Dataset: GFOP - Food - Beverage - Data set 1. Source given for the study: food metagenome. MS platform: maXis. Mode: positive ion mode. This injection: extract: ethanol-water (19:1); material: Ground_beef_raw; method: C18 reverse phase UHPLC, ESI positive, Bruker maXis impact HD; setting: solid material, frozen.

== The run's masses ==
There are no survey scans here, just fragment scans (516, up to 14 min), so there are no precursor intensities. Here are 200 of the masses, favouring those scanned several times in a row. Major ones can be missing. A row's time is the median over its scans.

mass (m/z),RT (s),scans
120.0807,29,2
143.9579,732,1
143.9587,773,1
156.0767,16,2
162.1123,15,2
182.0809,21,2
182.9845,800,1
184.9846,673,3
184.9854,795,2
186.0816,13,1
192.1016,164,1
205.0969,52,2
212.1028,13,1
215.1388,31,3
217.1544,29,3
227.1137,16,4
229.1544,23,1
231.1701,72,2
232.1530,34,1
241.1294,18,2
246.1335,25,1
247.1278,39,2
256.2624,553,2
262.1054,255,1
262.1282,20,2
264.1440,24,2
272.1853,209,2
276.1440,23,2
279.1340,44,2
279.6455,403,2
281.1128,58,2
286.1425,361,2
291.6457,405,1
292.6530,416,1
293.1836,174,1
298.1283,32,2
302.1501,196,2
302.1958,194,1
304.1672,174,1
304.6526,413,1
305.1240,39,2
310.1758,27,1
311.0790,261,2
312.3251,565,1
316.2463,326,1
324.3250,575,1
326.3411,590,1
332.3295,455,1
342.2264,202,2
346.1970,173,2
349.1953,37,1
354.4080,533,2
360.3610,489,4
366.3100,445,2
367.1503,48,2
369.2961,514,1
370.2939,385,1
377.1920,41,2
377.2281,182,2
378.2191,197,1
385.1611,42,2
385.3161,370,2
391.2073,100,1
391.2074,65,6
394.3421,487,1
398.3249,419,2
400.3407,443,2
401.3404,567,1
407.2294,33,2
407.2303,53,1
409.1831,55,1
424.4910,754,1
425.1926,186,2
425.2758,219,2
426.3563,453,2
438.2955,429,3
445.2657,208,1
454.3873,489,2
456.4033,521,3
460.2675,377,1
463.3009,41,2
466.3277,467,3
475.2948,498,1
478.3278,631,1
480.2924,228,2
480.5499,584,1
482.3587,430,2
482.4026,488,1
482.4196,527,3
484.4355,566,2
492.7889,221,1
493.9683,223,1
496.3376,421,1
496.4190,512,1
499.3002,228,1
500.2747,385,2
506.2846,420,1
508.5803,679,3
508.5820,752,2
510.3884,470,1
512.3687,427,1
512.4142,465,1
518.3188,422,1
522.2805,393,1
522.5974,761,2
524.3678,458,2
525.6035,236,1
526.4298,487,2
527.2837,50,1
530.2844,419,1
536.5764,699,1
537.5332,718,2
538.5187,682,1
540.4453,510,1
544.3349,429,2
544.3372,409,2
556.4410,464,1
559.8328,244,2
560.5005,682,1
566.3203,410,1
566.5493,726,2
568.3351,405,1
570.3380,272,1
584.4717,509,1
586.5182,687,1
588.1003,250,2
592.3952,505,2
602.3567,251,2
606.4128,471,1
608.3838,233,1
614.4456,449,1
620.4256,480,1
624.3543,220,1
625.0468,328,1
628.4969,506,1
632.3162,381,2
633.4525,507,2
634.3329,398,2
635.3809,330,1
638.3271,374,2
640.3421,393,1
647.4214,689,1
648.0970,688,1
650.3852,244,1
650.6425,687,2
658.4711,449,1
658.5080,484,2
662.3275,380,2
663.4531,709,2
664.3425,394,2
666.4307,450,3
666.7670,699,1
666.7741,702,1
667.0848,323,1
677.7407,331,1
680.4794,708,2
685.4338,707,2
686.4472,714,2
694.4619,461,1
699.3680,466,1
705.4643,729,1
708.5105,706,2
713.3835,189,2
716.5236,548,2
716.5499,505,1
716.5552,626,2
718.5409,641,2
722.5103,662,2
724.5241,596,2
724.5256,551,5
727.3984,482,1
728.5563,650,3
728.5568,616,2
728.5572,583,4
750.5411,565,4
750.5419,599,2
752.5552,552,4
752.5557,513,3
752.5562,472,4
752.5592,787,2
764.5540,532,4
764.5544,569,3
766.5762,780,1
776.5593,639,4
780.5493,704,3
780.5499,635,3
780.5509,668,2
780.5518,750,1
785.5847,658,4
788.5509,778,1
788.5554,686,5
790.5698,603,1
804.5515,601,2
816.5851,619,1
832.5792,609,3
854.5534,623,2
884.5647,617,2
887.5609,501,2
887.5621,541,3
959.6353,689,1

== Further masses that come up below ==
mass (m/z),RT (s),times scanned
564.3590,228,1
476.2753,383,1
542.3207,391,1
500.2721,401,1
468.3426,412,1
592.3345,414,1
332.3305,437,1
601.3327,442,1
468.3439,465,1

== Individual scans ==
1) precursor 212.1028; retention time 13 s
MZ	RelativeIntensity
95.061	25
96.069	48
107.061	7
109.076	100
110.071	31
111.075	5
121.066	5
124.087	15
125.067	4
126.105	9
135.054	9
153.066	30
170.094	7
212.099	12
Likely N-Acetyl-3-methylhistidine, CC(=O)NC(Cc1cncn1C)C(=O)O (C9H13N3O3, [M+H]+).
Candidates for C9H13N3O3 [M+H]+, with the chance of each:
N-Acetyl-3-methylhistidine, CC(=O)NC(Cc1cncn1C)C(=O)O 78%
none of these 22%
Assigned peaks:
95.061 C5H7N2+
107.061 C6H7N2+
109.076 C6H9N2+
110.071 C5H8N3+ histidine immonium
124.087 C6H10N3+ (C3H4O3 lost)
135.054 C7H7N2O+ (C2H7NO2 lost)
153.066 C7H9N2O2+ (C2H5NO lost)

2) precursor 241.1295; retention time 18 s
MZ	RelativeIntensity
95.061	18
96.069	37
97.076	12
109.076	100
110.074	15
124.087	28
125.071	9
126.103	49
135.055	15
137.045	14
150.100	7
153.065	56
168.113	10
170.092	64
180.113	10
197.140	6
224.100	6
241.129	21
Neutral formula C10H16N4O3 ([M+H]+); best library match Anserine, SMILES N(=C(O)CCN)C(Cc1cncn1C)C(=O)O. A positional isomer or stereoisomer could give the same spectrum.
Assigned peaks:
95.061 C5H7N2+
97.076 C5H9N2+
109.076 C6H9N2+
124.087 C6H10N3+
125.071 C6H9N2O+
126.103 C6H12N3+
135.055 C7H7N2O+
153.065 C7H9N2O2+ (C3H8N2O lost)
168.113 C8H14N3O+ (C2H3NO2 lost)
170.092 C7H12N3O2+ (C3H5NO lost)
180.113 C9H14N3O+ (CH3NO2 lost)
197.140 C9H17N4O+ (CO2 lost)
224.100 C10H14N3O3+ (NH3 lost)
241.129 precursor

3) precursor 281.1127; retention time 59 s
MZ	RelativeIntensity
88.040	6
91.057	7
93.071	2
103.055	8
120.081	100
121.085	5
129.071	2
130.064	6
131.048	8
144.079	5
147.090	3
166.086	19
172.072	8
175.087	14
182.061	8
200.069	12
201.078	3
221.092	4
Putatively Asp-Phe (C13H16N2O5, [M+H]+): NC(CC(=O)O)C(=O)NC(Cc1ccccc1)C(=O)O.
Assigned peaks:
88.040 C3H6NO2+
103.055 C8H7+
120.081 C8H10N+ phenylalanine immonium
129.071 C10H9+
130.064 C9H8N+
131.048 C9H7O+
144.079 C10H10N+
166.086 C9H12NO2+
175.087 C10H11N2O+
182.061 C12H8NO+
200.069 C12H10NO2+
221.092 C11H13N2O3+ (C2H4O2 lost)

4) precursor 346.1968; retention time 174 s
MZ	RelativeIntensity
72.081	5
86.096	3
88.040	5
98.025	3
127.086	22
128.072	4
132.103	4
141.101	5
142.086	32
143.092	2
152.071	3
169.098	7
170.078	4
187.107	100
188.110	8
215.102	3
[M+H]+ of C15H27N3O6; a weak lead is Asp-Val-Leu, CC(C)CC(NC(=O)C(NC(=O)C(N)CC(=O)O)C(C)C)C(=O)O or something close to it.
Candidates for C15H27N3O6 [M+H]+, with the chance of each:
Asp-Val-Leu, CC(C)CC(NC(=O)C(NC(=O)C(N)CC(=O)O)C(C)C)C(=O)O 18%
Asp-Val-Ile, CCC(C)C(NC(=O)C(NC(=O)C(N)CC(=O)O)C(C)C)C(=O)O 8%
none of these 74%
Assigned peaks:
72.081 C4H10N+
88.040 C3H6NO2+
127.086 C6H11N2O+
132.103 C6H14NO2+
141.101 C7H13N2O+
142.086 C7H12NO2+
169.098 C8H13N2O2+
170.078 C3H12N3O5+
187.107 C8H15N2O3+

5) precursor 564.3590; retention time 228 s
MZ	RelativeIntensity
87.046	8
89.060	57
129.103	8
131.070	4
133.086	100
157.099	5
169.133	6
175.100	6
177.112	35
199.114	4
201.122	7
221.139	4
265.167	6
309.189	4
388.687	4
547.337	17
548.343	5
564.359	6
Level 3: C24H50O13 | [M+NH4]+ | dodecaethylene glycol or isomer | OCCOCCOCCOCCOCCOCCOCCOCCOCCOCCOCCOCCO.
Assigned peaks:
89.060 C4H9O2+
131.070 C6H11O3+
133.086 C6H13O3+
177.112 C8H17O4+
221.139 C10H21O5+
309.189 C14H29O7+
547.337 C24H51O13+ (NH3 lost)
564.359 precursor

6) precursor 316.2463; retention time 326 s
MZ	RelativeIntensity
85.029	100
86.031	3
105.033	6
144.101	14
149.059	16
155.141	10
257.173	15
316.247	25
acylcarnitine; CAR 10:0; C17H33NO4; [M+H]+. The spectrum gives chain length, not branching or attachment site.
Assigned peaks:
85.029 C4H5O2+
105.033 C7H5O+
144.101 C7H14NO2+
149.059 C9H9O2+
155.141 C10H19O+
257.173 C14H25O4+ (C3H9N lost)
316.247 precursor

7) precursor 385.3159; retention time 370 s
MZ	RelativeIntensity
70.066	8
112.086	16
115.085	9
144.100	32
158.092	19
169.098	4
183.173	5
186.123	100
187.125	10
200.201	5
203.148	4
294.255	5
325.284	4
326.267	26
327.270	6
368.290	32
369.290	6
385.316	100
[M+H]+ of C20H40N4O3; probably Ethyl lauroyl arginate, CCCCCCCCCCCC(=O)NC(CCCN=C(N)N)C(=O)OCC or a near isomer. Likely class: Carboxylic acids and derivatives.
Assigned peaks:
70.066 C4H8N+
112.086 C5H10N3+
115.085 C5H11N2O+
158.092 C6H12N3O2+
186.123 C8H16N3O2+
200.201 C12H26NO+
294.255 C17H32N3O+ (C3H9NO2 lost)
325.284 C19H37N2O2+ (CH4N2O lost)
326.267 C19H36NO3+ (CH5N3 lost)
368.290 C20H38N3O3+ (NH3 lost)
385.316 precursor

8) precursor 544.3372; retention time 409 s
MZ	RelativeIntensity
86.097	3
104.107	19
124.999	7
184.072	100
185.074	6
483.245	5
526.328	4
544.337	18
Fragments are those of a lysophosphatidylcholine. Mass fits LPC 20:4, C28H50NO7P, as [M+H]+.
Assigned peaks:
104.107 C5H14NO+
124.999 C2H6O4P+
544.337 precursor

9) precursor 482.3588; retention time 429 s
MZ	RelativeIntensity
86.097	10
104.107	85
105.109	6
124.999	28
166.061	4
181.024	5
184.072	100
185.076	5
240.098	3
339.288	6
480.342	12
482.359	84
Lipid LPC O-16:0 (C24H52NO6P, [M+H]+), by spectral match.
Assigned peaks:
86.097 C5H12N+
104.107 C5H14NO+
124.999 C2H6O4P+
166.061 C5H13NO3P+
482.359 precursor

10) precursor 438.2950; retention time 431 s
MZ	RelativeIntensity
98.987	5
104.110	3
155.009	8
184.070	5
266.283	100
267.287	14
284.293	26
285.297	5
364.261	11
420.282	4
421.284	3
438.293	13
Lipid LPE O-16:1 (C21H44NO6P, [M+H]+), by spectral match.
Assigned peaks:
155.009 C3H8O5P+
266.283 C18H36N+
284.293 C18H38NO+
364.261 C18H39NO4P+ (C3H6O2 lost)
420.282 C21H43NO5P+ (H2O lost)
438.293 precursor

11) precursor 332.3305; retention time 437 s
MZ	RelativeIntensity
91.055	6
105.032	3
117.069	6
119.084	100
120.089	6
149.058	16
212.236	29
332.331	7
[M]+ of C23H42N; probably dodecyl-[(4-ethylphenyl)methyl]-dimethylazanium, CCCCCCCCCCCC[N+](C)(C)Cc1ccc(CC)cc1 or a near isomer.
Assigned peaks:
91.055 C7H7+
117.069 C9H9+
119.084 C9H11+
212.236 C14H30N+
332.331 precursor

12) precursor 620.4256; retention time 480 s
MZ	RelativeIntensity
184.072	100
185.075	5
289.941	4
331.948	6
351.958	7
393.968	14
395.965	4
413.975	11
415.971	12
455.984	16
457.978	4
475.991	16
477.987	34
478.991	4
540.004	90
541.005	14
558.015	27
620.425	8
Lipid: PC 24:1 (C32H62NO8P, [M+H]+). Sum composition; the individual chains are not resolved.

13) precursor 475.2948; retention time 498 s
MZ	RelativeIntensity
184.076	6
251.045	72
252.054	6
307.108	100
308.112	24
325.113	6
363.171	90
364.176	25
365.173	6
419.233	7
Tentatively bis(2,4-ditert-butylphenyl) hydrogen phosphate, CC(C)(C)c1ccc(OP(=O)(O)Oc2ccc(C(C)(C)C)cc2C(C)(C)C)c(C(C)(C)C)c1 (C28H43O4P, [M+H]+).
Candidates for C28H43O4P [M+H]+, with the chance of each:
bis(2,4-ditert-butylphenyl) hydrogen phosphate, CC(C)(C)c1ccc(OP(=O)(O)Oc2ccc(C(C)(C)C)cc2C(C)(C)C)c(C(C)(C)C)c1 57%
none of these 43%
Assigned peaks:
251.045 C12H12O4P+
307.108 C16H20O4P+
363.171 C20H28O4P+
419.233 C24H36O4P+ (C4H8 lost)

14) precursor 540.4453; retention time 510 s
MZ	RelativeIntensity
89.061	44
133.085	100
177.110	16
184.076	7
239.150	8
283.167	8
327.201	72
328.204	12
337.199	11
[M+NH4]+ of C28H58O8; a weak lead is CCCCCCCCCCCCCCOCCOCCOCCOCCOCCOCCOCCO or something close to it. Likely class: Organooxygen compounds.
Assigned peaks:
239.150 C10H23O6+
327.201 C14H31O8+

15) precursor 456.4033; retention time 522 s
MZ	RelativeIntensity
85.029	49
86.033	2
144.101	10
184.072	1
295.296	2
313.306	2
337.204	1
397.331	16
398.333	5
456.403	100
Fragments are those of a acylcarnitine. Mass fits CAR 20:0, C27H53NO4, as [M+H]+. The spectrum gives chain length, not branching or attachment site.
Assigned peaks:
85.029 C4H5O2+
144.101 C7H14NO2+
397.331 C24H45O4+ (C3H9N lost)
456.403 precursor

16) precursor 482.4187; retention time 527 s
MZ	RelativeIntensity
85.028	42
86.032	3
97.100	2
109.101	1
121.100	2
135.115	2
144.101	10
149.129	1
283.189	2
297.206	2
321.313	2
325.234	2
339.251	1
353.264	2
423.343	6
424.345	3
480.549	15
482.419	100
[M+H]+ of CAR 22:1, C29H55NO4 (rule-based lipid annotation). Double-bond position and branching are not determined.
Assigned peaks:
85.028 C4H5O2+
135.115 C10H15+
144.101 C7H14NO2+
283.189 C16H27O4+
297.206 C17H29O4+
321.313 C22H41O+
325.234 C19H33O4+
423.343 C26H47O4+ (C3H9N lost)
424.345 C25H46NO4+ (C4H10 lost)
482.419 precursor

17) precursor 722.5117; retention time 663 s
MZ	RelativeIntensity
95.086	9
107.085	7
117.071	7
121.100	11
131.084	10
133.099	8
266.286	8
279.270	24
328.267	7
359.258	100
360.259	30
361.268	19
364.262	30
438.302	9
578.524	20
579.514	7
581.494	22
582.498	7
C41H72NO7P, [M+H]+: PE O-36:6 or an isomer (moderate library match). Sum composition; the individual chains are not resolved.
Assigned peaks:
95.086 C7H11+
107.085 C8H11+
117.071 C9H9+
121.100 C9H13+
131.084 C10H11+
133.099 C10H13+
266.286 C18H36N+
359.258 C23H35O3+

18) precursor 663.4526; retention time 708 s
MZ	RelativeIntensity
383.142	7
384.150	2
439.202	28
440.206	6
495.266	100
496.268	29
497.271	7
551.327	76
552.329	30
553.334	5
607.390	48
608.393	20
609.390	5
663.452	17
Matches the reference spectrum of Tris(2,4-di-tert-butylphenyl)phosphate. Formula C42H63O4P, ion [M+H]+, structure CC(C)(C)c1ccc(OP(=O)(Oc2ccc(C(C)(C)C)cc2C(C)(C)C)Oc2ccc(C(C)(C)C)cc2C(C)(C)C)c(C(C)(C)C)c1. Regioisomers cannot be ruled out by MS2.
Assigned peaks:
383.142 C22H24O4P+
439.202 C26H32O4P+
495.266 C30H40O4P+
551.327 C34H48O4P+
607.390 C38H56O4P+ (C4H8 lost)
663.452 precursor

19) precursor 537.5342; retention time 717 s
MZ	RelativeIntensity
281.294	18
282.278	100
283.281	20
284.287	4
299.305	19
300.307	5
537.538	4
[M+H]+ of C34H68N2O2; a weak lead is N-[2-(hexadecanoylamino)ethyl]hexadecanamide, CCCCCCCCCCCCCCCC(=O)NCCNC(=O)CCCCCCCCCCCCCCC or something close to it.
Assigned peaks:
281.294 C18H37N2+
282.278 C18H36NO+
299.305 C18H39N2O+
537.538 precursor

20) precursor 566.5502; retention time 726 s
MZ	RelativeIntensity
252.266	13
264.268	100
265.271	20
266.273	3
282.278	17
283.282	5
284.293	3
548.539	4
Fragments are those of a ceramide. Mass fits Cer 18:1;O2/18:0, C36H71NO3, as [M+H]+. Double-bond positions are not determined.
Assigned peaks:
252.266 C17H34N+
264.268 C18H34N+
282.278 C18H36NO+
548.539 C36H70NO2+ (H2O lost)

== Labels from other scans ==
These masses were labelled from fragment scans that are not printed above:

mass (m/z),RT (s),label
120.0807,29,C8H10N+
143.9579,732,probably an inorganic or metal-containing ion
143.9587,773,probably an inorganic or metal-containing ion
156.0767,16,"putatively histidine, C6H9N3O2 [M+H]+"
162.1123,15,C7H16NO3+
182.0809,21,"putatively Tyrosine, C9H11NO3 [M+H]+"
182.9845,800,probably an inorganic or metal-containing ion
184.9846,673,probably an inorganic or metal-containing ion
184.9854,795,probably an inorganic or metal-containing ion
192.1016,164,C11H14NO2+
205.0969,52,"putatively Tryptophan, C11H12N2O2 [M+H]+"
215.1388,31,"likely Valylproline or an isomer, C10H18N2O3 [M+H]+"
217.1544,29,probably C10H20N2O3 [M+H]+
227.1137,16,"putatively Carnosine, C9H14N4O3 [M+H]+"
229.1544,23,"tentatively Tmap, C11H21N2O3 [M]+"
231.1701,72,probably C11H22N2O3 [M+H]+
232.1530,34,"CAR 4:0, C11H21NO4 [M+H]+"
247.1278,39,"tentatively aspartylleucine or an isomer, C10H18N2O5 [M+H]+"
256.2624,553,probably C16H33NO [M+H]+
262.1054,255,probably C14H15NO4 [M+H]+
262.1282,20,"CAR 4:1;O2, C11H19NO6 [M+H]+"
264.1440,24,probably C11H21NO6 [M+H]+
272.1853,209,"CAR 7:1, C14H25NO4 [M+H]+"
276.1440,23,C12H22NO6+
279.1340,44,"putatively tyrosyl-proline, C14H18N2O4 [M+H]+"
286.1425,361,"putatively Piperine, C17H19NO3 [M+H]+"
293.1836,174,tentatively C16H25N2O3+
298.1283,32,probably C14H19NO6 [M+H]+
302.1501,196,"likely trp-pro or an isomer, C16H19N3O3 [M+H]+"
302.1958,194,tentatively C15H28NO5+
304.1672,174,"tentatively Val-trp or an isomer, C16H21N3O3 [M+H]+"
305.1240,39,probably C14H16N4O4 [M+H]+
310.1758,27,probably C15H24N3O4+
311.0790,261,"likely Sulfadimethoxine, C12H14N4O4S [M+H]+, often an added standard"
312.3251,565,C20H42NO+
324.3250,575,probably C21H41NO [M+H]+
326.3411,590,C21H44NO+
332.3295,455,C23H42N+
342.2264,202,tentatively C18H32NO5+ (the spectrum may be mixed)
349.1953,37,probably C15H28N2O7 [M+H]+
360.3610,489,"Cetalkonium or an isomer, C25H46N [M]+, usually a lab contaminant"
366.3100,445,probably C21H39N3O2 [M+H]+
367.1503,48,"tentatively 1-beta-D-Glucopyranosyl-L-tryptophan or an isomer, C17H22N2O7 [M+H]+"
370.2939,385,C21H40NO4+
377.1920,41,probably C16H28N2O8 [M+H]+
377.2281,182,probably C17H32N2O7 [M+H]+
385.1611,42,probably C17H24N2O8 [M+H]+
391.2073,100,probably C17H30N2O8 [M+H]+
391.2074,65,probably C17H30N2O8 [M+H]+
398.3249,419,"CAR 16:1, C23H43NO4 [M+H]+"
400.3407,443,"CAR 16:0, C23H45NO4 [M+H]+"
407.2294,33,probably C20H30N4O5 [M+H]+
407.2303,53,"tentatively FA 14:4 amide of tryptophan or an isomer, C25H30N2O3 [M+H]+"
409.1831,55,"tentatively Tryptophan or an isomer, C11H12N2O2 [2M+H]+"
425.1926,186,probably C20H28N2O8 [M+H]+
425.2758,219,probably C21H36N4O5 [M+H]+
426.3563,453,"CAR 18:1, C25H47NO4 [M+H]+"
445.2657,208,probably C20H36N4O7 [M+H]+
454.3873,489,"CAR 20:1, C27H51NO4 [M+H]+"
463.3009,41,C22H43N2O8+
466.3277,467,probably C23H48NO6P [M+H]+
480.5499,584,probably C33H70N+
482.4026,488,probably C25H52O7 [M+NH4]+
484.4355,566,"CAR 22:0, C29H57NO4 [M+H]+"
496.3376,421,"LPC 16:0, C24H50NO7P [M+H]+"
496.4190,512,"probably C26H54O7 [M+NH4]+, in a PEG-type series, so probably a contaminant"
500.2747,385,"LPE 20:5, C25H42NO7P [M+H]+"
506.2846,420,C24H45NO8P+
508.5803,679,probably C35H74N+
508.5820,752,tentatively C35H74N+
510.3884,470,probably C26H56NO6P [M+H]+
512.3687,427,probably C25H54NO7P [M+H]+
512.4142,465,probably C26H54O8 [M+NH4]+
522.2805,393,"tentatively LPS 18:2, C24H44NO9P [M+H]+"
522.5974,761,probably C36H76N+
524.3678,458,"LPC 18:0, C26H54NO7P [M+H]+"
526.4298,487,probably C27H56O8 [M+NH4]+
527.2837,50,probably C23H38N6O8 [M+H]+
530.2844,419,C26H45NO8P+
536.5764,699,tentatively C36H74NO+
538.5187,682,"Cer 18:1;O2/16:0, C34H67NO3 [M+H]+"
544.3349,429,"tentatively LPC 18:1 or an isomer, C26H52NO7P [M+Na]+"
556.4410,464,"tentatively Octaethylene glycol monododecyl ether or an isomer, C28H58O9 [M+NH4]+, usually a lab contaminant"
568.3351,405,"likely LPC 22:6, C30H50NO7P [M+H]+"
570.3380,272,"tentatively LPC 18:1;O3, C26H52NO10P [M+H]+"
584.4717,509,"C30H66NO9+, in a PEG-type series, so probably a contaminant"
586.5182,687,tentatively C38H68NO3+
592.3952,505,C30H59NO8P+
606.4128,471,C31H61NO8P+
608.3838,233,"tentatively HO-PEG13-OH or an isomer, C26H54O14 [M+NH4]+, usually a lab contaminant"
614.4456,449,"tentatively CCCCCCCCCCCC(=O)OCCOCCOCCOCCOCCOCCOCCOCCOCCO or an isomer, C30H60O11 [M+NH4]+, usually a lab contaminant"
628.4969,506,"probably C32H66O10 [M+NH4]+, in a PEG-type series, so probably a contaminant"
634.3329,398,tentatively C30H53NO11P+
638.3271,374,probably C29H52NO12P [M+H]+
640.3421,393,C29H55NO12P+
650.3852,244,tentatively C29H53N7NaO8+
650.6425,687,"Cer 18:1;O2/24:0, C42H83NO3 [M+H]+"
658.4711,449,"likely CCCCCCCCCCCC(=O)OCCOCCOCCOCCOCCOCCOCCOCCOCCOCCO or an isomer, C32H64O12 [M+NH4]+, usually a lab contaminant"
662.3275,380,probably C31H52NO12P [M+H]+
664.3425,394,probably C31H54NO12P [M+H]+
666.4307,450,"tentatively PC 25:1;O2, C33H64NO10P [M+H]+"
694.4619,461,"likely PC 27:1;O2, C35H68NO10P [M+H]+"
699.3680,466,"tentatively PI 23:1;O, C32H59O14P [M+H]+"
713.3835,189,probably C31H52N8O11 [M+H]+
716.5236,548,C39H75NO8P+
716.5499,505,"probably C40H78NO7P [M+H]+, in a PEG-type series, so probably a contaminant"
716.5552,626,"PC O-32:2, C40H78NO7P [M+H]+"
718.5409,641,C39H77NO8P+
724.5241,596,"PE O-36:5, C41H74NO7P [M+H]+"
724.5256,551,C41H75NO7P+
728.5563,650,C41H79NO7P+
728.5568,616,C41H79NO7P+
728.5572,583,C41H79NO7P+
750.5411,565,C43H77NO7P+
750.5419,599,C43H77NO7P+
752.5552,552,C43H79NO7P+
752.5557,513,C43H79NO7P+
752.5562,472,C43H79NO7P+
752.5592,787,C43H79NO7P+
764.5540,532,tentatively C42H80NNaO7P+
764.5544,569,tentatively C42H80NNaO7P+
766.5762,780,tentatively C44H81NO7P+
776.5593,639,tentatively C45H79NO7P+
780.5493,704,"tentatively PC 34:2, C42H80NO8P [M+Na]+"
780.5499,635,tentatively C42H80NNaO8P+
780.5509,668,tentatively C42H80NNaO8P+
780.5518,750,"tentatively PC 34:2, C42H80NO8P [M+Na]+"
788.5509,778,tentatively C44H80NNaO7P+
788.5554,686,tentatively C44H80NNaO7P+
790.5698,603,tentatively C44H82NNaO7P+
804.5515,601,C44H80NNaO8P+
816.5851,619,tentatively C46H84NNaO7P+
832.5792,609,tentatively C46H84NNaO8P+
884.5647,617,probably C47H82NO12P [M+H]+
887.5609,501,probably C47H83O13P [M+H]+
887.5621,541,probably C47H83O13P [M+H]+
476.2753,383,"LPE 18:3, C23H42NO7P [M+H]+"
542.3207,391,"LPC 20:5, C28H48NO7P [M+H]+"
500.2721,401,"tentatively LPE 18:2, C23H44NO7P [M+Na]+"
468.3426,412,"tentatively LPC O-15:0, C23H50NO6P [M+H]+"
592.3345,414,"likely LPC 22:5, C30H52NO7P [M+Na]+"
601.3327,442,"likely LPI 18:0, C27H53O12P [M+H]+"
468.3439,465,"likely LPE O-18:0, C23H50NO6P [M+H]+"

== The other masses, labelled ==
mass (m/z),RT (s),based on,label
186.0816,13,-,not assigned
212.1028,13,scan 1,"likely N-Acetyl-3-methylhistidine, C9H13N3O3 [M+H]+"
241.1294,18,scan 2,"putatively Anserine, C10H16N4O3 [M+H]+"
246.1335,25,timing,probably [M+H-H2O]+ of the molecule that gives 264.1440 (C11H21NO6)
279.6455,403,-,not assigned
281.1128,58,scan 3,"putatively Asp-Phe, C13H16N2O5 [M+H]+"
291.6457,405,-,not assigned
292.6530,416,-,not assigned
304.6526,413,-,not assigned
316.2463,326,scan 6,"CAR 10:0, C17H33NO4 [M+H]+"
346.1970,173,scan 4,"tentatively Asp-Val-Leu or an isomer, C15H27N3O6 [M+H]+"
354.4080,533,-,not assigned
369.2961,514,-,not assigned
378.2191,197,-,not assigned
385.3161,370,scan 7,"likely Ethyl lauroyl arginate or an isomer, C20H40N4O3 [M+H]+"
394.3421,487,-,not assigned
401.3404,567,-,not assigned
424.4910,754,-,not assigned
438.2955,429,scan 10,"putatively LPE O-16:1, C21H44NO6P [M+H]+"
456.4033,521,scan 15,"CAR 20:0, C27H53NO4 [M+H]+"
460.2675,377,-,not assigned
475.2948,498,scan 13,"tentatively bis(2,4-ditert-butylphenyl) hydrogen phosphate, C28H43O4P [M+H]+, usually a lab contaminant"
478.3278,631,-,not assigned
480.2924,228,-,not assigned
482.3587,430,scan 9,"putatively LPC O-16:0, C24H52NO6P [M+H]+"
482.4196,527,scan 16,"CAR 22:1, C29H55NO4 [M+H]+"
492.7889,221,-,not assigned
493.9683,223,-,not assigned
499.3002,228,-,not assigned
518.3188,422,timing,probably [M+Na]+ of the molecule that gives 496.3376 (LPC 16:0)
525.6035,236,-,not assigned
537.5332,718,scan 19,"tentatively N-[2-(hexadecanoylamino)ethyl]hexadecanamide or an isomer, C34H68N2O2 [M+H]+, usually a lab contaminant"
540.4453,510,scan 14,"tentatively CCCCCCCCCCCCCCOCCOCCOCCOCCOCCOCCOCCO or an isomer, C28H58O8 [M+NH4]+, usually a lab contaminant"
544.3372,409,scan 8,"LPC 20:4, C28H50NO7P [M+H]+"
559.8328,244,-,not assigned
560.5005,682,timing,probably [M+Na]+ of the molecule that gives 538.5187 (Cer 18:1;O2/16:0)
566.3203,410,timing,probably [M+Na]+ of the molecule that gives 544.3372 (LPC 20:4)
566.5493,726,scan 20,"Cer 18:1;O2/18:0, C36H71NO3 [M+H]+"
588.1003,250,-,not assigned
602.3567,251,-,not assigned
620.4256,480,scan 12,"PC 24:1, C32H62NO8P [M+H]+"
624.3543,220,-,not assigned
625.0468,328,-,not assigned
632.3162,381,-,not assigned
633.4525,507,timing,"probably [M+Na]+ of the molecule that gives 628.4969 (C32H66O10), in a PEG-type series, so probably a contaminant"
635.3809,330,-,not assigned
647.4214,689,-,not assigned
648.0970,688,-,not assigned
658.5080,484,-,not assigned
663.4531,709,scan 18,"putatively Tris(2,4-di-tert-butylphenyl)phosphate, C42H63O4P [M+H]+, usually a lab contaminant"
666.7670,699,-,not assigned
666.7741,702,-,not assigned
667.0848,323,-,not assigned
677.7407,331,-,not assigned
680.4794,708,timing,"probably [M+NH4]+ of the molecule that gives 663.4531 (putatively Tris(2,4-di-tert-butylphenyl)phosphate), usually a lab contaminant"
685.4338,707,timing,"probably [M+Na]+ of the molecule that gives 663.4531 (putatively Tris(2,4-di-tert-butylphenyl)phosphate), usually a lab contaminant"
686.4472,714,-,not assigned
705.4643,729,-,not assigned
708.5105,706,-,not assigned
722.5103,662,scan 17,"tentatively PE O-36:6 or an isomer, C41H72NO7P [M+H]+"
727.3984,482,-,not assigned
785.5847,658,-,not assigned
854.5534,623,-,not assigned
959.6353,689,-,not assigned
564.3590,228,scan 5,"tentatively dodecaethylene glycol or an isomer, C24H50O13 [M+NH4]+, usually a lab contaminant"
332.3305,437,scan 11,"likely dodecyl-[(4-ethylphenyl)methyl]-dimethylazanium or an isomer, C23H42N [M]+, usually a lab contaminant"

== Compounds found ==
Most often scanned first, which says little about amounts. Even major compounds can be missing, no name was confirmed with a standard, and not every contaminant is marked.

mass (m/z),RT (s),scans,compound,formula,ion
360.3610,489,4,"Cetalkonium or an isomer, usually a lab contaminant",C25H46N,[M]+
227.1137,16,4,putatively Carnosine,C9H14N4O3,[M+H]+
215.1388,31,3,likely Valylproline or an isomer,C10H18N2O3,[M+H]+
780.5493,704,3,tentatively PC 34:2,C42H80NO8P,[M+Na]+
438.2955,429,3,putatively LPE O-16:1,C21H44NO6P,[M+H]+
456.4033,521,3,CAR 20:0,C27H53NO4,[M+H]+
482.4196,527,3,CAR 22:1,C29H55NO4,[M+H]+
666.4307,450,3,tentatively PC 25:1;O2,C33H64NO10P,[M+H]+
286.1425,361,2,putatively Piperine,C17H19NO3,[M+H]+
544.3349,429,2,tentatively LPC 18:1 or an isomer,C26H52NO7P,[M+Na]+
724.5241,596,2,PE O-36:5,C41H74NO7P,[M+H]+
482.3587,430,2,putatively LPC O-16:0,C24H52NO6P,[M+H]+
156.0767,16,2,putatively histidine,C6H9N3O2,[M+H]+
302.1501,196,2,likely trp-pro or an isomer,C16H19N3O3,[M+H]+
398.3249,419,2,CAR 16:1,C23H43NO4,[M+H]+
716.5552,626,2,PC O-32:2,C40H78NO7P,[M+H]+
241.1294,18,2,putatively Anserine,C10H16N4O3,[M+H]+
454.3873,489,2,CAR 20:1,C27H51NO4,[M+H]+
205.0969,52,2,putatively Tryptophan,C11H12N2O2,[M+H]+
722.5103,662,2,tentatively PE O-36:6 or an isomer,C41H72NO7P,[M+H]+
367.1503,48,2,tentatively 1-beta-D-Glucopyranosyl-L-tryptophan or an isomer,C17H22N2O7,[M+H]+
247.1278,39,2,tentatively aspartylleucine or an isomer,C10H18N2O5,[M+H]+
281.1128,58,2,putatively Asp-Phe,C13H16N2O5,[M+H]+
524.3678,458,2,LPC 18:0,C26H54NO7P,[M+H]+
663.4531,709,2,"putatively Tris(2,4-di-tert-butylphenyl)phosphate, usually a lab contaminant",C42H63O4P,[M+H]+
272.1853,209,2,CAR 7:1,C14H25NO4,[M+H]+
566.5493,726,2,Cer 18:1;O2/18:0,C36H71NO3,[M+H]+
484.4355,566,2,CAR 22:0,C29H57NO4,[M+H]+
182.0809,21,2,putatively Tyrosine,C9H11NO3,[M+H]+
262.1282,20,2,CAR 4:1;O2,C11H19NO6,[M+H]+
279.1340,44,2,putatively tyrosyl-proline,C14H18N2O4,[M+H]+
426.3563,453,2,CAR 18:1,C25H47NO4,[M+H]+
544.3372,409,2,LPC 20:4,C28H50NO7P,[M+H]+
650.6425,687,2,Cer 18:1;O2/24:0,C42H83NO3,[M+H]+
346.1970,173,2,tentatively Asp-Val-Leu or an isomer,C15H27N3O6,[M+H]+
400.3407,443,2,CAR 16:0,C23H45NO4,[M+H]+
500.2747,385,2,LPE 20:5,C25H42NO7P,[M+H]+
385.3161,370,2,likely Ethyl lauroyl arginate or an isomer,C20H40N4O3,[M+H]+
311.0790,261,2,"likely Sulfadimethoxine, often an added standard",C12H14N4O4S,[M+H]+
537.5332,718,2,"tentatively N-[2-(hexadecanoylamino)ethyl]hexadecanamide or an isomer, usually a lab contaminant",C34H68N2O2,[M+H]+
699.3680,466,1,tentatively PI 23:1;O,C32H59O14P,[M+H]+
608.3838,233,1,"tentatively HO-PEG13-OH or an isomer, usually a lab contaminant",C26H54O14,[M+NH4]+
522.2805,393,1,tentatively LPS 18:2,C24H44NO9P,[M+H]+
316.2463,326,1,CAR 10:0,C17H33NO4,[M+H]+
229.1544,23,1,tentatively Tmap,C11H21N2O3,[M]+
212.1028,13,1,likely N-Acetyl-3-methylhistidine,C9H13N3O3,[M+H]+
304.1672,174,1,tentatively Val-trp or an isomer,C16H21N3O3,[M+H]+
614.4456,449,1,"tentatively CCCCCCCCCCCC(=O)OCCOCCOCCOCCOCCOCCOCCOCCOCCO or an isomer, usually a lab contaminant",C30H60O11,[M+NH4]+
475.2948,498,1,"tentatively bis(2,4-ditert-butylphenyl) hydrogen phosphate, usually a lab contaminant",C28H43O4P,[M+H]+
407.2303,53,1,tentatively FA 14:4 amide of tryptophan or an isomer,C25H30N2O3,[M+H]+
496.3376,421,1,LPC 16:0,C24H50NO7P,[M+H]+
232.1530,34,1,CAR 4:0,C11H21NO4,[M+H]+
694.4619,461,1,likely PC 27:1;O2,C35H68NO10P,[M+H]+
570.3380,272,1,tentatively LPC 18:1;O3,C26H52NO10P,[M+H]+
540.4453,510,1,"tentatively CCCCCCCCCCCCCCOCCOCCOCCOCCOCCOCCOCCO or an isomer, usually a lab contaminant",C28H58O8,[M+NH4]+
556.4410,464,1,"tentatively Octaethylene glycol monododecyl ether or an isomer, usually a lab contaminant",C28H58O9,[M+NH4]+
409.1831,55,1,tentatively Tryptophan or an isomer,C11H12N2O2,[2M+H]+
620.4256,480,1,PC 24:1,C32H62NO8P,[M+H]+
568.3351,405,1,likely LPC 22:6,C30H50NO7P,[M+H]+
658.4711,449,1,"likely CCCCCCCCCCCC(=O)OCCOCCOCCOCCOCCOCCOCCOCCOCCOCCO or an isomer, usually a lab contaminant",C32H64O12,[M+NH4]+
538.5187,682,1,Cer 18:1;O2/16:0,C34H67NO3,[M+H]+
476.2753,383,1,LPE 18:3,C23H42NO7P,[M+H]+
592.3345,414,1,likely LPC 22:5,C30H52NO7P,[M+Na]+
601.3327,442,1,likely LPI 18:0,C27H53O12P,[M+H]+
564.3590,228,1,"tentatively dodecaethylene glycol or an isomer, usually a lab contaminant",C24H50O13,[M+NH4]+
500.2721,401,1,tentatively LPE 18:2,C23H44NO7P,[M+Na]+
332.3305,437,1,"likely dodecyl-[(4-ethylphenyl)methyl]-dimethylazanium or an isomer, usually a lab contaminant",C23H42N,[M]+
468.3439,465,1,likely LPE O-18:0,C23H50NO6P,[M+H]+
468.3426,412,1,tentatively LPC O-15:0,C23H50NO6P,[M+H]+
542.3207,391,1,LPC 20:5,C28H48NO7P,[M+H]+